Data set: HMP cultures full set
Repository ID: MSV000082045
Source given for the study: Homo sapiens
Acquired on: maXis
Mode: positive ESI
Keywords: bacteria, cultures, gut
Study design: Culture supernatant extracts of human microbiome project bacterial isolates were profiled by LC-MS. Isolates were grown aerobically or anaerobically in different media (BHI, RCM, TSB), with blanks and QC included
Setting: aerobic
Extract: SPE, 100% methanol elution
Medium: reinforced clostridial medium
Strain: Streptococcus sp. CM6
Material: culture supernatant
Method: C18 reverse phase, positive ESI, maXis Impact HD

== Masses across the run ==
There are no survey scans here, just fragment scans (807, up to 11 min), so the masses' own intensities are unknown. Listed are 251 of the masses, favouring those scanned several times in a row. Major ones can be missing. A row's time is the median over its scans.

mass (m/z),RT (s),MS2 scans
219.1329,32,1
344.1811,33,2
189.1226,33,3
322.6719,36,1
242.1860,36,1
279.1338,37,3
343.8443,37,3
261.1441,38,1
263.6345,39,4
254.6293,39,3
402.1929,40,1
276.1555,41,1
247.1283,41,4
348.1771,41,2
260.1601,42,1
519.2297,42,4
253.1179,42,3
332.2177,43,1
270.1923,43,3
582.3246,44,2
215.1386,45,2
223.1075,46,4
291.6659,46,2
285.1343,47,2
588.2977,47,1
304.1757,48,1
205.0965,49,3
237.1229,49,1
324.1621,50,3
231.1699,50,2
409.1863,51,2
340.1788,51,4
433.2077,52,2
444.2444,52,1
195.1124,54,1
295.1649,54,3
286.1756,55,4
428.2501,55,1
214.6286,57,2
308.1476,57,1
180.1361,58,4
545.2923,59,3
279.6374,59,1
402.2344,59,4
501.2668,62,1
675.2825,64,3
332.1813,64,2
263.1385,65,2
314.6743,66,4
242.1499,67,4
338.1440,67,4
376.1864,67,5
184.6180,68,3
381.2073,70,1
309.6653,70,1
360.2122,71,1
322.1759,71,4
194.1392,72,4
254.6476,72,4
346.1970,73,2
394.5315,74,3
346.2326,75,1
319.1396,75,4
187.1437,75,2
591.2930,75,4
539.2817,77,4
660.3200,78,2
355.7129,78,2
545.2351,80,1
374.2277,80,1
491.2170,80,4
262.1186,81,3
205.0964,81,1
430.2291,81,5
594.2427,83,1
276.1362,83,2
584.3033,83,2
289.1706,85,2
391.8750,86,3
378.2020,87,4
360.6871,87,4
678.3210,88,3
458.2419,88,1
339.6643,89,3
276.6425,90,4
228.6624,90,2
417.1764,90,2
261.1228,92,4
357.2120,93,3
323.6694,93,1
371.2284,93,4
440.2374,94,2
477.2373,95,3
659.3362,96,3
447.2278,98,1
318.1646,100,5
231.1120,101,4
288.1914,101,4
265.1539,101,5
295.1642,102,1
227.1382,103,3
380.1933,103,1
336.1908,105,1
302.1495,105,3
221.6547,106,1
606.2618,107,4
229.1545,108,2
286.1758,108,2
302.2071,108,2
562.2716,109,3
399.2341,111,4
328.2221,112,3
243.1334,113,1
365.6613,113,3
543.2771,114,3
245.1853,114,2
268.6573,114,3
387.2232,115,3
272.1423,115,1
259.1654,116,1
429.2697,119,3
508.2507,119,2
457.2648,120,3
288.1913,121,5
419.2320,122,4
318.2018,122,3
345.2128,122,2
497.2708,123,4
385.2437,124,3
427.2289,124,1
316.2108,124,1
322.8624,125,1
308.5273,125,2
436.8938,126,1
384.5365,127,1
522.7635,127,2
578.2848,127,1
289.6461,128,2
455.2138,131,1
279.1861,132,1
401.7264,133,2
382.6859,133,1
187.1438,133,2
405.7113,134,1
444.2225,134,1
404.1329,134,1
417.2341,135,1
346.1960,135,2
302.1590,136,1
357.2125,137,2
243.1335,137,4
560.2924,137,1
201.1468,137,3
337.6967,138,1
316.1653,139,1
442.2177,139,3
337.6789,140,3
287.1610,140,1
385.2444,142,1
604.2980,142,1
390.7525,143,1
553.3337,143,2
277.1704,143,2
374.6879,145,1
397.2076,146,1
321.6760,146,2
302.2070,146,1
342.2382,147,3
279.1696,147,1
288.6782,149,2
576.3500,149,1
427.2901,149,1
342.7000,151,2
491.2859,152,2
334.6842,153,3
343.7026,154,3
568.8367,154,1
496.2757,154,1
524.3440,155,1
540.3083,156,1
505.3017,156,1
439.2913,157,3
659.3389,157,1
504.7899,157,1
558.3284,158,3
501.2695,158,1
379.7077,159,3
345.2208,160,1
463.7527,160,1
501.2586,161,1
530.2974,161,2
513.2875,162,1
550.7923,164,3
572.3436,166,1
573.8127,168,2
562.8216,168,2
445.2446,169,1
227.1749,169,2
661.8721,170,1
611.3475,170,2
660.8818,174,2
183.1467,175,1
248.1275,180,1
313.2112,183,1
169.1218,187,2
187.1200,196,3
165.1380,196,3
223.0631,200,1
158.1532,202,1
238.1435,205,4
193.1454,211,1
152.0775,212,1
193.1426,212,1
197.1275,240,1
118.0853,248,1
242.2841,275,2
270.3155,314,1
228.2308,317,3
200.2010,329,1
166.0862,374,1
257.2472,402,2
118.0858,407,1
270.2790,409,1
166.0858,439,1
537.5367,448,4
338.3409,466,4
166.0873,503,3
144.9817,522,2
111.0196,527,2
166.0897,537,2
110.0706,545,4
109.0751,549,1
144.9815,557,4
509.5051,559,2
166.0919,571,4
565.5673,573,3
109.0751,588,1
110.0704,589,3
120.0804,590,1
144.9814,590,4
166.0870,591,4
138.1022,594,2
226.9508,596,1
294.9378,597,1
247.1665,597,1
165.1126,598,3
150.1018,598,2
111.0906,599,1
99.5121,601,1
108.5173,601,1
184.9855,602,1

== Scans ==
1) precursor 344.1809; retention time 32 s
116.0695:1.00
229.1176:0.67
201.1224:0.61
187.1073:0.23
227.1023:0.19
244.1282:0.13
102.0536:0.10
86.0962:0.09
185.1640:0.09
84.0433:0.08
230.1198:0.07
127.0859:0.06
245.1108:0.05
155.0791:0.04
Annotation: Tentatively Val-Glu-Pro, CC(C)C(N)C(=O)NC(CCC(=O)O)C(=O)N1CCCC1C(=O)O or a related isomer (C15H25N3O6, [M+H]+). Estimated probability 0.63.
Assigned peaks: 84.0433 C4H6NO+; 86.0962 C5H12N+; 102.0536 C4H8NO2+; 116.0695 C5H10NO2+; 127.0859 C6H11N2O+; 185.1640 C10H21N2O+; 187.1073 C8H15N2O3+; 201.1224 C9H17N2O3+; 227.1023 C10H15N2O4+; 229.1176 C10H17N2O4+; 244.1282 C10H18N3O4+; 245.1108 C10H17N2O5+ (loss of C5H9NO)

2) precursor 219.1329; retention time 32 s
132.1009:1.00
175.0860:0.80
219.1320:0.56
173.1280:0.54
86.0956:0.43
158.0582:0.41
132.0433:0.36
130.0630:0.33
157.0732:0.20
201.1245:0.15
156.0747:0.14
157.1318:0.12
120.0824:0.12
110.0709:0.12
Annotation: Tentatively Serylleucine, CC(C)CC(NC(=O)C(N)CO)C(=O)O or a related isomer (C9H18N2O4, [M+H]+). Estimated probability 0.60.
Chance of each structure for C9H18N2O4 [M+H]+: Serylleucine, CC(C)CC(NC(=O)C(N)CO)C(=O)O: 0.24; Ser-Ile, CCC(C)C(NC(=O)C(N)CO)C(=O)O: 0.05; other: 0.71
Assigned peaks: 86.0956 C5H12N+; 132.1009 C6H14NO2+ (loss of C3H5NO2); 157.1318 C8H17N2O+ (loss of CH2O3); 173.1280 C8H17N2O2+ (loss of CH2O2); 219.1320 C9H19N2O4+ precursor

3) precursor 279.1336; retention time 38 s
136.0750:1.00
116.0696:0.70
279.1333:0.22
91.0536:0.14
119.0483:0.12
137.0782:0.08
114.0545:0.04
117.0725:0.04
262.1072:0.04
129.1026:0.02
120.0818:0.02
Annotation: tyrosyl-proline, C14H18N2O4, [M+H]+, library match (level 2). SMILES NC(Cc1ccc(O)cc1)C(=O)N1CCCC1C(=O)O A positional isomer or stereoisomer could give the same spectrum.
Assigned peaks: 91.0536 C7H7+ benzyl/tropylium; 114.0545 C5H8NO2+ (*N1CCCC1C(=O)O); 116.0696 C5H10NO2+ (*N1CCCC1C(=O)O); 119.0483 C8H7O+; 136.0750 C8H10NO+ tyrosine immonium; 262.1072 C14H16NO4+ (loss of NH3); 279.1333 C14H19N2O4+ precursor

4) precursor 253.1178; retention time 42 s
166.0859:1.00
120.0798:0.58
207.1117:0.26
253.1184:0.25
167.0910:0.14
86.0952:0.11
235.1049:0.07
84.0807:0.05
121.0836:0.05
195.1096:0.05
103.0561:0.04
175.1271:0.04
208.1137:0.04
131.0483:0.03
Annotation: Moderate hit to Ser-phe, NC(CO)C(=O)NC(Cc1ccccc1)C(=O)O; C12H16N2O4 as [M+H]+. The formula is firmer than the structure.
Assigned peaks: 84.0807 C5H10N+; 86.0952 C5H12N+; 131.0483 C9H7O+; 166.0859 C9H12NO2+ (loss of C3H5NO2); 207.1117 C11H15N2O2+ (loss of CH2O2); 253.1184 C12H17N2O4+ precursor

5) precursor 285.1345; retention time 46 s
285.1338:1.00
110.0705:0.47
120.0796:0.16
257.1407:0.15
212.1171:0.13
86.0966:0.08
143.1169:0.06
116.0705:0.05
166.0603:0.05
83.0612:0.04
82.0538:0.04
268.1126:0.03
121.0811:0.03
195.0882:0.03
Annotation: Tentatively CYCLO(-HIS-PHE), O=C1NC(Cc2cnc[nH]2)C(=O)NC1Cc1ccccc1 or a related isomer (C15H16N4O2, [M+H]+). Estimated probability 0.67.
Assigned peaks: 86.0966 C5H12N+; 110.0705 C5H8N3+; 116.0705 C5H10NO2+; 166.0603 C7H8N3O2+; 212.1171 C13H14N3+ (loss of C2H3NO2); 285.1338 C15H17N4O2+ precursor

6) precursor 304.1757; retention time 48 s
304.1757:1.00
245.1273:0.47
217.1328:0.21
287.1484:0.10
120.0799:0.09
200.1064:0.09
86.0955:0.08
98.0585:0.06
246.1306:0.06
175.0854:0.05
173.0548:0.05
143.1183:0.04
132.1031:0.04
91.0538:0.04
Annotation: Likely N=C(N)NCCCC1NC(=O)C(Cc2ccccc2)NC1=O or a close isomer (C15H21N5O2, [M+H]+). Estimated probability 0.73. Class: Carboxylic acids and derivatives.
Assigned peaks: 86.0955 C5H12N+; 91.0538 C7H7+; 98.0585 C5H8NO+; 143.1183 C7H15N2O+; 175.0854 C10H11N2O+; 200.1064 C13H14NO+; 217.1328 C13H17N2O+ (loss of C2H5N3O); 245.1273 C14H17N2O2+ (loss of CH5N3); 287.1484 C15H19N4O2+ (loss of NH3); 304.1757 C15H22N5O2+ precursor

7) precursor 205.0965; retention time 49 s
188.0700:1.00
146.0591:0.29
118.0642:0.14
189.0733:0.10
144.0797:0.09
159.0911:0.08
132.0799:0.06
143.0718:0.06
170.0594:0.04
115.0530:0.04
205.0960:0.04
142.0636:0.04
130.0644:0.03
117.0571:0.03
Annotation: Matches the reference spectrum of Tryptophan. Formula C11H12N2O2, ion [M+H]+, structure NC(Cc1c[nH]c2ccccc12)C(=O)O. The isomer O=C(O)CNCc1c[nH]c2ccccc12 fits about as well.
Assigned peaks: 115.0530 C9H7+ (loss of C2H6N2O2); 118.0642 C8H8N+ (loss of C3H5NO2); 130.0644 C9H8N+ (loss of C2H5NO2); 132.0799 C9H10N+ (loss of C2H3NO2); 142.0636 C10H8N+ (loss of CH5NO2); 144.0797 C10H10N+ (loss of CH3NO2); 146.0591 C9H8NO+ (loss of C2H5NO); 159.0911 C10H11N2+ (loss of CH2O2); 170.0594 C11H8NO+ (loss of H2O + NH3); 188.0700 C11H10NO2+ (loss of NH3); 205.0960 C11H13N2O2+ precursor

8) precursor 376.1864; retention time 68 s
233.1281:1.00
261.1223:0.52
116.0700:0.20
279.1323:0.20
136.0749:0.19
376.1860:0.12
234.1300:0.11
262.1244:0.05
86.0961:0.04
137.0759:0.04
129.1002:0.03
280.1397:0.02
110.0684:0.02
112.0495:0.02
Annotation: Likely Pro-Tyr-Pro, O=C(NC(Cc1ccc(O)cc1)C(=O)N1CCCC1C(=O)O)C1CCCN1 or a close isomer (C19H25N3O5, [M+H]+). Estimated probability 0.74.
Assigned peaks: 116.0700 C5H10NO2+; 136.0749 C8H10NO+; 233.1281 C13H17N2O2+; 261.1223 C14H17N2O3+; 279.1323 C14H19N2O4+ (loss of C5H7NO); 376.1860 C19H26N3O5+ precursor

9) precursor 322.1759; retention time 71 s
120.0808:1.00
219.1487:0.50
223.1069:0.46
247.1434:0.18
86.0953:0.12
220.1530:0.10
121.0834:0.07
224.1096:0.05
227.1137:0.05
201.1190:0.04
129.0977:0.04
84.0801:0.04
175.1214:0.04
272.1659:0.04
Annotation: Likely Val-Phe-Gly, CC(C)C(N)C(=O)NC(Cc1ccccc1)C(=O)NCC(=O)O or a close isomer (C16H23N3O4, [M+H]+). Estimated probability 0.76. Class: Polypeptides.
Assigned peaks: 86.0953 C5H12N+; 219.1487 C13H19N2O+; 223.1069 C11H15N2O3+ (loss of C5H9NO); 247.1434 C14H19N2O2+ (loss of C2H5NO2)

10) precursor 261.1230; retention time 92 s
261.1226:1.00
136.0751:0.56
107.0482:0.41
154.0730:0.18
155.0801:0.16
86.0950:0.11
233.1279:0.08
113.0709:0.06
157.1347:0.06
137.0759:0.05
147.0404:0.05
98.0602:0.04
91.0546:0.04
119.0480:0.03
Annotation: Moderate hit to cyclo(tyrosyl-prolyl), O=C1C(Cc2ccc(O)cc2)N=C(O)C2CCCN12; C14H16N2O3 as [M+H]+. The formula is firmer than the structure.
Assigned peaks: 91.0546 C7H7+; 98.0602 C5H8NO+; 107.0482 C7H7O+; 113.0709 C5H9N2O+; 119.0480 C8H7O+; 136.0751 C8H10NO+; 154.0730 C7H10N2O2+•; 155.0801 C7H11N2O2+; 233.1279 C13H17N2O2+ (loss of CO); 261.1226 C14H17N2O3+ precursor

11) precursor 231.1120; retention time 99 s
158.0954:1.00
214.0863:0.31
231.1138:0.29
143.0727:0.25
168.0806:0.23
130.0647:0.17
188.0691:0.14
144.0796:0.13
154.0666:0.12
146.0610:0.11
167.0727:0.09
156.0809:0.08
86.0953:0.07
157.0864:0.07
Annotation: Tentative: Tetrahydroharman-3-carboxylic acid (C13H14N2O2, [M+H]+), CC1NC(C(=O)O)Cc2c1[nH]c1ccccc21, or a close isomer.
Assigned peaks: 130.0647 C9H8N+; 143.0727 C10H9N+•; 144.0796 C10H10N+ (loss of C3H5NO2); 156.0809 C11H10N+ (loss of C2H5NO2); 158.0954 C11H12N+ (loss of C2H3NO2); 168.0806 C12H10N+ (loss of CH5NO2); 188.0691 C11H10NO2+ (loss of C2H5N); 214.0863 C13H12NO2+ (loss of NH3); 231.1138 C13H15N2O2+ precursor

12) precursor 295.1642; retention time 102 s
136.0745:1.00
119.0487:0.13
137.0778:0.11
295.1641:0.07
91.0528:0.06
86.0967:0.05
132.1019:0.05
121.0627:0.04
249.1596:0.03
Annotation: [M+H]+ of H-Tyr-Leu-OH (C15H22N2O4); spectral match. CC(C)CC(NC(=O)C(N)Cc1ccc(O)cc1)C(=O)O Could also be H-Tyr-Ile-OH (CCC(C)C(NC(=O)C(N)Cc1ccc(O)cc1)C(=O)O).
Assigned peaks: 86.0967 C5H12N+; 91.0528 C7H7+; 119.0487 C8H7O+; 132.1019 C6H14NO2+; 136.0745 C8H10NO+; 249.1596 C14H21N2O2+ (loss of CH2O2); 295.1641 C15H23N2O4+ precursor

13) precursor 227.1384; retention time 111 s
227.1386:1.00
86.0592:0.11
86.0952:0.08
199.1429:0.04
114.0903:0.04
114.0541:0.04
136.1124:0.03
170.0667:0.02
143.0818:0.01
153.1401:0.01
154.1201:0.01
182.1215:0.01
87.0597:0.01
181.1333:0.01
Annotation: [M+H]+ of cyclo(L-Leu-L-4-Hyp) (C11H18N2O3); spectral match. CC(C)CC1NC(=O)C2CC(O)CN2C1=O No standard was run, so an isomer is possible.
Assigned peaks: 86.0592 C4H8NO+; 86.0952 C5H12N+; 114.0541 C5H8NO2+; 114.0903 C6H12NO+; 136.1124 C9H14N+ (loss of C2H5NO3); 143.0818 C6H11N2O2+ (loss of C5H8O); 181.1333 C10H17N2O+ (loss of CH2O2); 199.1429 C10H19N2O2+ (loss of CO); 227.1386 C11H19N2O3+ precursor

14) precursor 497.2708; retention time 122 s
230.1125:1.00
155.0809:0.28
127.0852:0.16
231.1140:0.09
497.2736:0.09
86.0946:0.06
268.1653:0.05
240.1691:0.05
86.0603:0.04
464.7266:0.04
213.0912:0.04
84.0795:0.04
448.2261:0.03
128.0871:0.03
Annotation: Tentatively CCC(C)C(NC(=O)C1CCCN1C(=O)CN)C(=O)N1CCCC1C(=O)NC(CC(N)=O)C(=O)O or a related isomer (C22H36N6O7, [M+H]+). Estimated probability 0.52. Class: Polypeptides.
Assigned peaks: 86.0603 C4H8NO+; 127.0852 C6H11N2O+; 155.0809 C7H11N2O2+; 230.1125 C9H16N3O4+; 240.1691 C12H22N3O2+; 497.2736 C22H37N6O7+ precursor

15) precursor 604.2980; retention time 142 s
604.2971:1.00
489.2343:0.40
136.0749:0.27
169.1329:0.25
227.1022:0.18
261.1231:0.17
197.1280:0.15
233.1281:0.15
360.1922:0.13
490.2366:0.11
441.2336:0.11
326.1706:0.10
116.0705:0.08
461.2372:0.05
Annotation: Likely beta-casochemotide-1, CC(C)C(NC(=O)C1CCCN1C(=O)C(N)Cc1ccc(O)cc1)C(=O)NC(CCC(=O)O)C(=O)N1CCCC1C(=O)O or a close isomer (C29H41N5O9, [M+H]+). Estimated probability 0.78.
Assigned peaks: 116.0705 C5H10NO2+; 136.0749 C8H10NO+; 169.1329 C9H17N2O+; 197.1280 C10H17N2O2+; 227.1022 C10H15N2O4+; 233.1281 C13H17N2O2+; 261.1231 C14H17N2O3+; 461.2372 C23H33N4O6+; 604.2971 C29H42N5O9+ precursor

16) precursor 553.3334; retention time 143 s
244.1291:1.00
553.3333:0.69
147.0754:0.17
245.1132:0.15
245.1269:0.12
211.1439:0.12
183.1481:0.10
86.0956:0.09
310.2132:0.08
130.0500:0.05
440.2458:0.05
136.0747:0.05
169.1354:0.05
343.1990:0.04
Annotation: Tentatively CC(C)CC(N)C(=O)N1CCCC1C(=O)NC(C(=O)N1CCCC1C(=O)NC(CCC(N)=O)C(=O)O)C(C)C or a related isomer (C26H44N6O7, [M+H]+). Estimated probability 0.56.
Assigned peaks: 86.0956 C5H12N+; 130.0500 C5H8NO3+; 136.0747 C8H10NO+; 147.0754 C5H11N2O3+; 183.1481 C10H19N2O+; 211.1439 C11H19N2O2+; 245.1269 C14H17N2O2+; 343.1990 C20H27N2O3+; 440.2458 C20H34N5O6+; 553.3333 C26H45N6O7+ precursor

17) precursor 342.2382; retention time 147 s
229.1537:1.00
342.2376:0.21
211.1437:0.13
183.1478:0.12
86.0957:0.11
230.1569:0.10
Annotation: Putatively diprotin A (C17H31N3O4, [M+H]+): CCC(C)C(N)C(=O)N1CCCC1C(=O)NC(C(=O)O)C(C)CC Isomers are not excluded.
Assigned peaks: 86.0957 C5H12N+; 183.1478 C10H19N2O+; 211.1437 C11H19N2O2+; 229.1537 C11H21N2O3+; 342.2376 C17H32N3O4+ precursor

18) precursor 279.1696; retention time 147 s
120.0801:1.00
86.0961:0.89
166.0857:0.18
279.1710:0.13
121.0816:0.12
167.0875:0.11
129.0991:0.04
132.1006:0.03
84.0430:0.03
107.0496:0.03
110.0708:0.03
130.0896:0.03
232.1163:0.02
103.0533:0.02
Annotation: Tentatively H-Phe-Leu-OH, CC(C)CC(NC(=O)C(N)Cc1ccccc1)C(=O)O or a related isomer (C15H22N2O3, [M+H]+). Estimated probability 0.53.
Assigned peaks: 86.0961 C5H12N+; 166.0857 C9H12NO2+; 279.1710 C15H23N2O3+ precursor

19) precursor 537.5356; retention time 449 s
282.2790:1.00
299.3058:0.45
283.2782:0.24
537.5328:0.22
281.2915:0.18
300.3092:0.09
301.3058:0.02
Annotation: Tentatively N-[2-(hexadecanoylamino)ethyl]hexadecanamide, CCCCCCCCCCCCCCCC(=O)NCCNC(=O)CCCCCCCCCCCCCCC or a related isomer (C34H68N2O2, [M+H]+). Estimated probability 0.67.
Assigned peaks: 281.2915 C18H37N2+; 282.2790 C18H36NO+; 299.3058 C18H39N2O+; 537.5328 C34H69N2O2+ precursor

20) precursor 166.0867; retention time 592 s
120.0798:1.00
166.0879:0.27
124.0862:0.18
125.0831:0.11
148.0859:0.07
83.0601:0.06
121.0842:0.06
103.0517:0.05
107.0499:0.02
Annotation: Likely Phenylalanine, NC(Cc1ccccc1)C(=O)O (C9H11NO2, [M+H]+). Estimated probability 0.89. Class: Carboxylic acids and derivatives.
Chance of each structure for C9H11NO2 [M+H]+: Phenylalanine, NC(Cc1ccccc1)C(=O)O: 0.89; other: 0.11

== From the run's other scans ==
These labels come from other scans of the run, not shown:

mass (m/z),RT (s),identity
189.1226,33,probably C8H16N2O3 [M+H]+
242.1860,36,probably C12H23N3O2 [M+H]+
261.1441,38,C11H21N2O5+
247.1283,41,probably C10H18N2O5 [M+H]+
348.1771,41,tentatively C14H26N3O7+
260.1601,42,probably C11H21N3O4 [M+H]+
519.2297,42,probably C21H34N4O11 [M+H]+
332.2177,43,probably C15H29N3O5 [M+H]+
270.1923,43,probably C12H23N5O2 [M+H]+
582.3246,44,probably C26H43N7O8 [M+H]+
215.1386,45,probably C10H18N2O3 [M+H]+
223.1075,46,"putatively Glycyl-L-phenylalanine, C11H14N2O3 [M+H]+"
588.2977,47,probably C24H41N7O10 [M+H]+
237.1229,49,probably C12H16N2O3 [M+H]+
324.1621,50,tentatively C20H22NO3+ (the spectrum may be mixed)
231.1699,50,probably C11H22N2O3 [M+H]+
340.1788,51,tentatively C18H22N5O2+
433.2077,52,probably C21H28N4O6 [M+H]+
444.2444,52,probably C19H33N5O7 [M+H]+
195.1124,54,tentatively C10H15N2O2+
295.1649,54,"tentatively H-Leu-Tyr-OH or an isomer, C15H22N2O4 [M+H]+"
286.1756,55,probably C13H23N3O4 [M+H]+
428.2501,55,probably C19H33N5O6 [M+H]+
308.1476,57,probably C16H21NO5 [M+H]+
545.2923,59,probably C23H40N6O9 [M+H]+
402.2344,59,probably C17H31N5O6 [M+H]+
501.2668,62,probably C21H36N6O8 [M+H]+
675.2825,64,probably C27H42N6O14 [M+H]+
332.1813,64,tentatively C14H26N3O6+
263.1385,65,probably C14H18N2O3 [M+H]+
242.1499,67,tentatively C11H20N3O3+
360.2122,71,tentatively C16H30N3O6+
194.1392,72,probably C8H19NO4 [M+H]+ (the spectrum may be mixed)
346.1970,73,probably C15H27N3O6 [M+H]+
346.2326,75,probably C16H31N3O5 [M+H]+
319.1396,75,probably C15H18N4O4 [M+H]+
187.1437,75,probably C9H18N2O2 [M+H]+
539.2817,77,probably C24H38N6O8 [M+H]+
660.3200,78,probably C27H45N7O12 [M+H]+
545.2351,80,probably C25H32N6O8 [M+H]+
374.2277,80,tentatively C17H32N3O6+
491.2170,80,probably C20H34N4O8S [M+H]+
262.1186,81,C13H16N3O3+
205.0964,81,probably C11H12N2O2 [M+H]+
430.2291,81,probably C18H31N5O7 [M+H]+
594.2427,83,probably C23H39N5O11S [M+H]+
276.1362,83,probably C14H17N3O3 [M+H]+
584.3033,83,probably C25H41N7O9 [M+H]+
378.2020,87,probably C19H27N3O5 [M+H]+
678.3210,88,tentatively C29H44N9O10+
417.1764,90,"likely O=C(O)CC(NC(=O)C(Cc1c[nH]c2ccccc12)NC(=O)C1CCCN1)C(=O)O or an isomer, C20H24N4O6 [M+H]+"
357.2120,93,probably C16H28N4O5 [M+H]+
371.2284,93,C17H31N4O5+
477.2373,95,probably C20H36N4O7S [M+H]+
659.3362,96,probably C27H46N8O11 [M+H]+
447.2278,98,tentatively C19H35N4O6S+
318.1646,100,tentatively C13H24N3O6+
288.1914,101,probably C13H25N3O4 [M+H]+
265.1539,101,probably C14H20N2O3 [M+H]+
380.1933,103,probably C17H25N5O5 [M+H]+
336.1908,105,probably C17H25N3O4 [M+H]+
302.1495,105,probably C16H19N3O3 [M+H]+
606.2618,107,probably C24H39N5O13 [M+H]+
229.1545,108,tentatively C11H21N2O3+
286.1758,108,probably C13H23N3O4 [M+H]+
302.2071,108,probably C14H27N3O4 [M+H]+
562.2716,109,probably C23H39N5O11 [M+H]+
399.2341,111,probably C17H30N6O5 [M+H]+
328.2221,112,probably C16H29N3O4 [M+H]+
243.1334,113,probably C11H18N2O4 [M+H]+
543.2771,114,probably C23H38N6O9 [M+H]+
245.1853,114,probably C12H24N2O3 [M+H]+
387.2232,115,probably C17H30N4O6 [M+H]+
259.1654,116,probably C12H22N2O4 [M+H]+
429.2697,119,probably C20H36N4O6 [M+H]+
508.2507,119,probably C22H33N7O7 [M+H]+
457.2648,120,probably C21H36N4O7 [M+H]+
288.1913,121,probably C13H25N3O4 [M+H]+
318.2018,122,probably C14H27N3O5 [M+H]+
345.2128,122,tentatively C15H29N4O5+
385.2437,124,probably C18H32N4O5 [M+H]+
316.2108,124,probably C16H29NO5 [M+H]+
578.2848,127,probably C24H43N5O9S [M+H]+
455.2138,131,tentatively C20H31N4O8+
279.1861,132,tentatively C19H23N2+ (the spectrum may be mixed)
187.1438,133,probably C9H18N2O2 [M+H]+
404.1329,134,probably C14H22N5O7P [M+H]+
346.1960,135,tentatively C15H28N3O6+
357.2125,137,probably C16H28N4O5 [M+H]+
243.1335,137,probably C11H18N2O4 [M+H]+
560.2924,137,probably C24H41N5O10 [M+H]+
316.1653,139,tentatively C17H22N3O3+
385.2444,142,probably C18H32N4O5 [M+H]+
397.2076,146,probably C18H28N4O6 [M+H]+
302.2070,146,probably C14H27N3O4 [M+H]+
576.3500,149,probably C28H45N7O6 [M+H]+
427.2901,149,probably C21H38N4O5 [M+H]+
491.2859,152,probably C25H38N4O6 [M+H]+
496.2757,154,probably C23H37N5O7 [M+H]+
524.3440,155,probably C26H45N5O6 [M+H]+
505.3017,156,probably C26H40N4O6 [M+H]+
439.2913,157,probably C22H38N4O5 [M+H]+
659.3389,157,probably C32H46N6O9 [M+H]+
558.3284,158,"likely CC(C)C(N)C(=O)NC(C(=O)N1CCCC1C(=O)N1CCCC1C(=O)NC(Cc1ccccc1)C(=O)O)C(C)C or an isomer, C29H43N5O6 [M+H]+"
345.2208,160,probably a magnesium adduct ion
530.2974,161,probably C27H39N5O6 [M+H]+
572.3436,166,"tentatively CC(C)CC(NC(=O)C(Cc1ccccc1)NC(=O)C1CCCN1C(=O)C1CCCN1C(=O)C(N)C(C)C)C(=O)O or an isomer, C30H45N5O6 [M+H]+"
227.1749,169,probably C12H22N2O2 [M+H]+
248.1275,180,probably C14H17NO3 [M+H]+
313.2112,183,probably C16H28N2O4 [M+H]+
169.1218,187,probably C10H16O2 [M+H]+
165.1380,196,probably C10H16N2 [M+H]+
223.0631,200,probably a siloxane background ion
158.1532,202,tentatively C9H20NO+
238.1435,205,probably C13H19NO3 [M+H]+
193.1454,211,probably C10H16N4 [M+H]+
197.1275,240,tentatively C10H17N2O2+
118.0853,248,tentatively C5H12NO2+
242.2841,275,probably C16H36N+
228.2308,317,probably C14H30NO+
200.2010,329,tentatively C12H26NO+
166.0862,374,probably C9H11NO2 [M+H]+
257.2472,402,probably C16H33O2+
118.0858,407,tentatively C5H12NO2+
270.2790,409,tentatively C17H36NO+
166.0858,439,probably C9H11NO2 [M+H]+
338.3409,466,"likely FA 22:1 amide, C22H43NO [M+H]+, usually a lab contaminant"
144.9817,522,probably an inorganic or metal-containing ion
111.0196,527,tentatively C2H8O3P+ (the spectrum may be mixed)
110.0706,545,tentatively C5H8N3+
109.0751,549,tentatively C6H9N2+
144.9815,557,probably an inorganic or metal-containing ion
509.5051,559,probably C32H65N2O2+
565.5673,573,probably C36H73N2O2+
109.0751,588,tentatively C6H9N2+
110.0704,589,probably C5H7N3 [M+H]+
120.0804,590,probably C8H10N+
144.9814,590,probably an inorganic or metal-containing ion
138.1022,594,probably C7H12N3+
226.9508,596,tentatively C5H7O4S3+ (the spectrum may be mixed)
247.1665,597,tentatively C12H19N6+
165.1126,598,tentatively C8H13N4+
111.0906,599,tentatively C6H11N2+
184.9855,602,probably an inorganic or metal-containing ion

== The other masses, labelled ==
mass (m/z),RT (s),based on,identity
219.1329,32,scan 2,"tentatively Serylleucine or an isomer, C9H18N2O4 [M+H]+"
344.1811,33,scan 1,"tentatively Val-Glu-Pro or an isomer, C15H25N3O6 [M+H]+"
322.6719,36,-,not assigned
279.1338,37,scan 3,"putatively tyrosyl-proline, C14H18N2O4 [M+H]+"
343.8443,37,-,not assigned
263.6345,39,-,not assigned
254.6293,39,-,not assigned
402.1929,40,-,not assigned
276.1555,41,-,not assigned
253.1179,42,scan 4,"tentatively Ser-phe or an isomer, C12H16N2O4 [M+H]+"
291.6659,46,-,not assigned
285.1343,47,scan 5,"tentatively CYCLO(-HIS-PHE) or an isomer, C15H16N4O2 [M+H]+"
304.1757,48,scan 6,"likely N=C(N)NCCCC1NC(=O)C(Cc2ccccc2)NC1=O or an isomer, C15H21N5O2 [M+H]+"
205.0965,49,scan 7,"putatively Tryptophan or an isomer, C11H12N2O2 [M+H]+"
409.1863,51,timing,probably [2M+H]+ of the molecule that gives 205.0965 (putatively Tryptophan or an isomer)
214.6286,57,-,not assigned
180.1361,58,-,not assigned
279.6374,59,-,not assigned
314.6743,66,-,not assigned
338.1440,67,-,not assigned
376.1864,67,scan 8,"likely Pro-Tyr-Pro or an isomer, C19H25N3O5 [M+H]+"
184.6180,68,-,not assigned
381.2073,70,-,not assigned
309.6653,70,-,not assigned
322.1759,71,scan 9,"likely Val-Phe-Gly or an isomer, C16H23N3O4 [M+H]+"
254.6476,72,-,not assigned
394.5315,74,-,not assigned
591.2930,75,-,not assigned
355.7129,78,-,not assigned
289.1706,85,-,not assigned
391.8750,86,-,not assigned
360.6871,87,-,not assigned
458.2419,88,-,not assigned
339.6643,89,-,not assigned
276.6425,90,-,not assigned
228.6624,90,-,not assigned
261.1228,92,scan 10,"tentatively cyclo(tyrosyl-prolyl) or an isomer, C14H16N2O3 [M+H]+"
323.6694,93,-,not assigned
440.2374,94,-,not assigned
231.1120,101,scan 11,"tentatively Tetrahydroharman-3-carboxylic acid or an isomer, C13H14N2O2 [M+H]+"
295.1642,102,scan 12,"putatively H-Tyr-Leu-OH or an isomer, C15H22N2O4 [M+H]+"
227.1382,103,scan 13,"putatively cyclo(L-Leu-L-4-Hyp) or an isomer, C11H18N2O3 [M+H]+"
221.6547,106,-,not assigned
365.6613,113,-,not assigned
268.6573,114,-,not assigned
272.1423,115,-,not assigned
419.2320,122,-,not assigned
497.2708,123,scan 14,"tentatively CCC(C)C(NC(=O)C1CCCN1C(=O)CN)C(=O)N1CCCC1C(=O)NC(CC(N)=O)C(=O)O or an isomer, C22H36N6O7 [M+H]+"
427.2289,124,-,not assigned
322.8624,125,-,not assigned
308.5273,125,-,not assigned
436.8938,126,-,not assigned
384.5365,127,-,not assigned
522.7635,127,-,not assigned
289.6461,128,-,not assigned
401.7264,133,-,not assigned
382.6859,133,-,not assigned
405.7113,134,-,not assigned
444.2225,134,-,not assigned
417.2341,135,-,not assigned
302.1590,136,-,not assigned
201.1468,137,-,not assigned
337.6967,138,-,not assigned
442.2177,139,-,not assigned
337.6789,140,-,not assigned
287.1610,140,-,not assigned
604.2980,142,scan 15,"likely beta-casochemotide-1 or an isomer, C29H41N5O9 [M+H]+"
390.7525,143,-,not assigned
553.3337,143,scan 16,"tentatively CC(C)CC(N)C(=O)N1CCCC1C(=O)NC(C(=O)N1CCCC1C(=O)NC(CCC(N)=O)C(=O)O)C(C)C or an isomer, C26H44N6O7 [M+H]+"
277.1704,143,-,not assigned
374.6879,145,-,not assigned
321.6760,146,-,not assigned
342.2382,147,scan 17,"putatively diprotin A or an isomer, C17H31N3O4 [M+H]+"
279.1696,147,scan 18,"tentatively H-Phe-Leu-OH or an isomer, C15H22N2O3 [M+H]+"
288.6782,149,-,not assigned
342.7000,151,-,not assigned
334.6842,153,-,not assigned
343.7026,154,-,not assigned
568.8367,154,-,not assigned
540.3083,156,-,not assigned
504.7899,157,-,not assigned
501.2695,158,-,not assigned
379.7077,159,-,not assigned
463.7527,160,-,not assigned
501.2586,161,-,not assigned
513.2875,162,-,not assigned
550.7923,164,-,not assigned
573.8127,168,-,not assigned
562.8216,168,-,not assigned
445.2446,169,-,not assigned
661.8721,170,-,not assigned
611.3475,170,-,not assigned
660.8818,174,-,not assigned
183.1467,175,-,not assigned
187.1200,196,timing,probably [M+Na]+ of the molecule that gives 165.1380 (C10H16N2)
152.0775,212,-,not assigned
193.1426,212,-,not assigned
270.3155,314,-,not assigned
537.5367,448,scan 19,"tentatively N-[2-(hexadecanoylamino)ethyl]hexadecanamide or an isomer, C34H68N2O2 [M+H]+, usually a lab contaminant"
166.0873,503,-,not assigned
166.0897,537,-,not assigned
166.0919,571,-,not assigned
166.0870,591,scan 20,"likely Phenylalanine, C9H11NO2 [M+H]+"
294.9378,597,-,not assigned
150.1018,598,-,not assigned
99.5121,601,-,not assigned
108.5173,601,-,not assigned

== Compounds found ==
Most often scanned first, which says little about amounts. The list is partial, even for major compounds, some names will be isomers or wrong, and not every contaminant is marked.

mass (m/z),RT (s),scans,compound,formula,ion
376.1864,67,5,likely Pro-Tyr-Pro or an isomer,C19H25N3O5,[M+H]+
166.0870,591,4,likely Phenylalanine,C9H11NO2,[M+H]+
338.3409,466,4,"likely FA 22:1 amide, usually a lab contaminant",C22H43NO,[M+H]+
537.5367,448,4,"tentatively N-[2-(hexadecanoylamino)ethyl]hexadecanamide or an isomer, usually a lab contaminant",C34H68N2O2,[M+H]+
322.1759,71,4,likely Val-Phe-Gly or an isomer,C16H23N3O4,[M+H]+
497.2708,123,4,tentatively CCC(C)C(NC(=O)C1CCCN1C(=O)CN)C(=O)N1CCCC1C(=O)NC(CC(N)=O)C(=O)O or an isomer,C22H36N6O7,[M+H]+
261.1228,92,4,tentatively cyclo(tyrosyl-prolyl) or an isomer,C14H16N2O3,[M+H]+
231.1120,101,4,tentatively Tetrahydroharman-3-carboxylic acid or an isomer,C13H14N2O2,[M+H]+
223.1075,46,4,putatively Glycyl-L-phenylalanine,C11H14N2O3,[M+H]+
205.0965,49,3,putatively Tryptophan or an isomer,C11H12N2O2,[M+H]+
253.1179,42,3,tentatively Ser-phe or an isomer,C12H16N2O4,[M+H]+
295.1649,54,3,tentatively H-Leu-Tyr-OH or an isomer,C15H22N2O4,[M+H]+
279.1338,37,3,putatively tyrosyl-proline,C14H18N2O4,[M+H]+
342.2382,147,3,putatively diprotin A or an isomer,C17H31N3O4,[M+H]+
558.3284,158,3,likely CC(C)C(N)C(=O)NC(C(=O)N1CCCC1C(=O)N1CCCC1C(=O)NC(Cc1ccccc1)C(=O)O)C(C)C or an isomer,C29H43N5O6,[M+H]+
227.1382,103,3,putatively cyclo(L-Leu-L-4-Hyp) or an isomer,C11H18N2O3,[M+H]+
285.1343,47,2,tentatively CYCLO(-HIS-PHE) or an isomer,C15H16N4O2,[M+H]+
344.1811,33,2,tentatively Val-Glu-Pro or an isomer,C15H25N3O6,[M+H]+
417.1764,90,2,likely O=C(O)CC(NC(=O)C(Cc1c[nH]c2ccccc12)NC(=O)C1CCCN1)C(=O)O or an isomer,C20H24N4O6,[M+H]+
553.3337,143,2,tentatively CC(C)CC(N)C(=O)N1CCCC1C(=O)NC(C(=O)N1CCCC1C(=O)NC(CCC(N)=O)C(=O)O)C(C)C or an isomer,C26H44N6O7,[M+H]+
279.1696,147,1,tentatively H-Phe-Leu-OH or an isomer,C15H22N2O3,[M+H]+
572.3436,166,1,tentatively CC(C)CC(NC(=O)C(Cc1ccccc1)NC(=O)C1CCCN1C(=O)C1CCCN1C(=O)C(N)C(C)C)C(=O)O or an isomer,C30H45N5O6,[M+H]+
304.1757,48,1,likely N=C(N)NCCCC1NC(=O)C(Cc2ccccc2)NC1=O or an isomer,C15H21N5O2,[M+H]+
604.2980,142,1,likely beta-casochemotide-1 or an isomer,C29H41N5O9,[M+H]+
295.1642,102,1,putatively H-Tyr-Leu-OH or an isomer,C15H22N2O4,[M+H]+
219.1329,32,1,tentatively Serylleucine or an isomer,C9H18N2O4,[M+H]+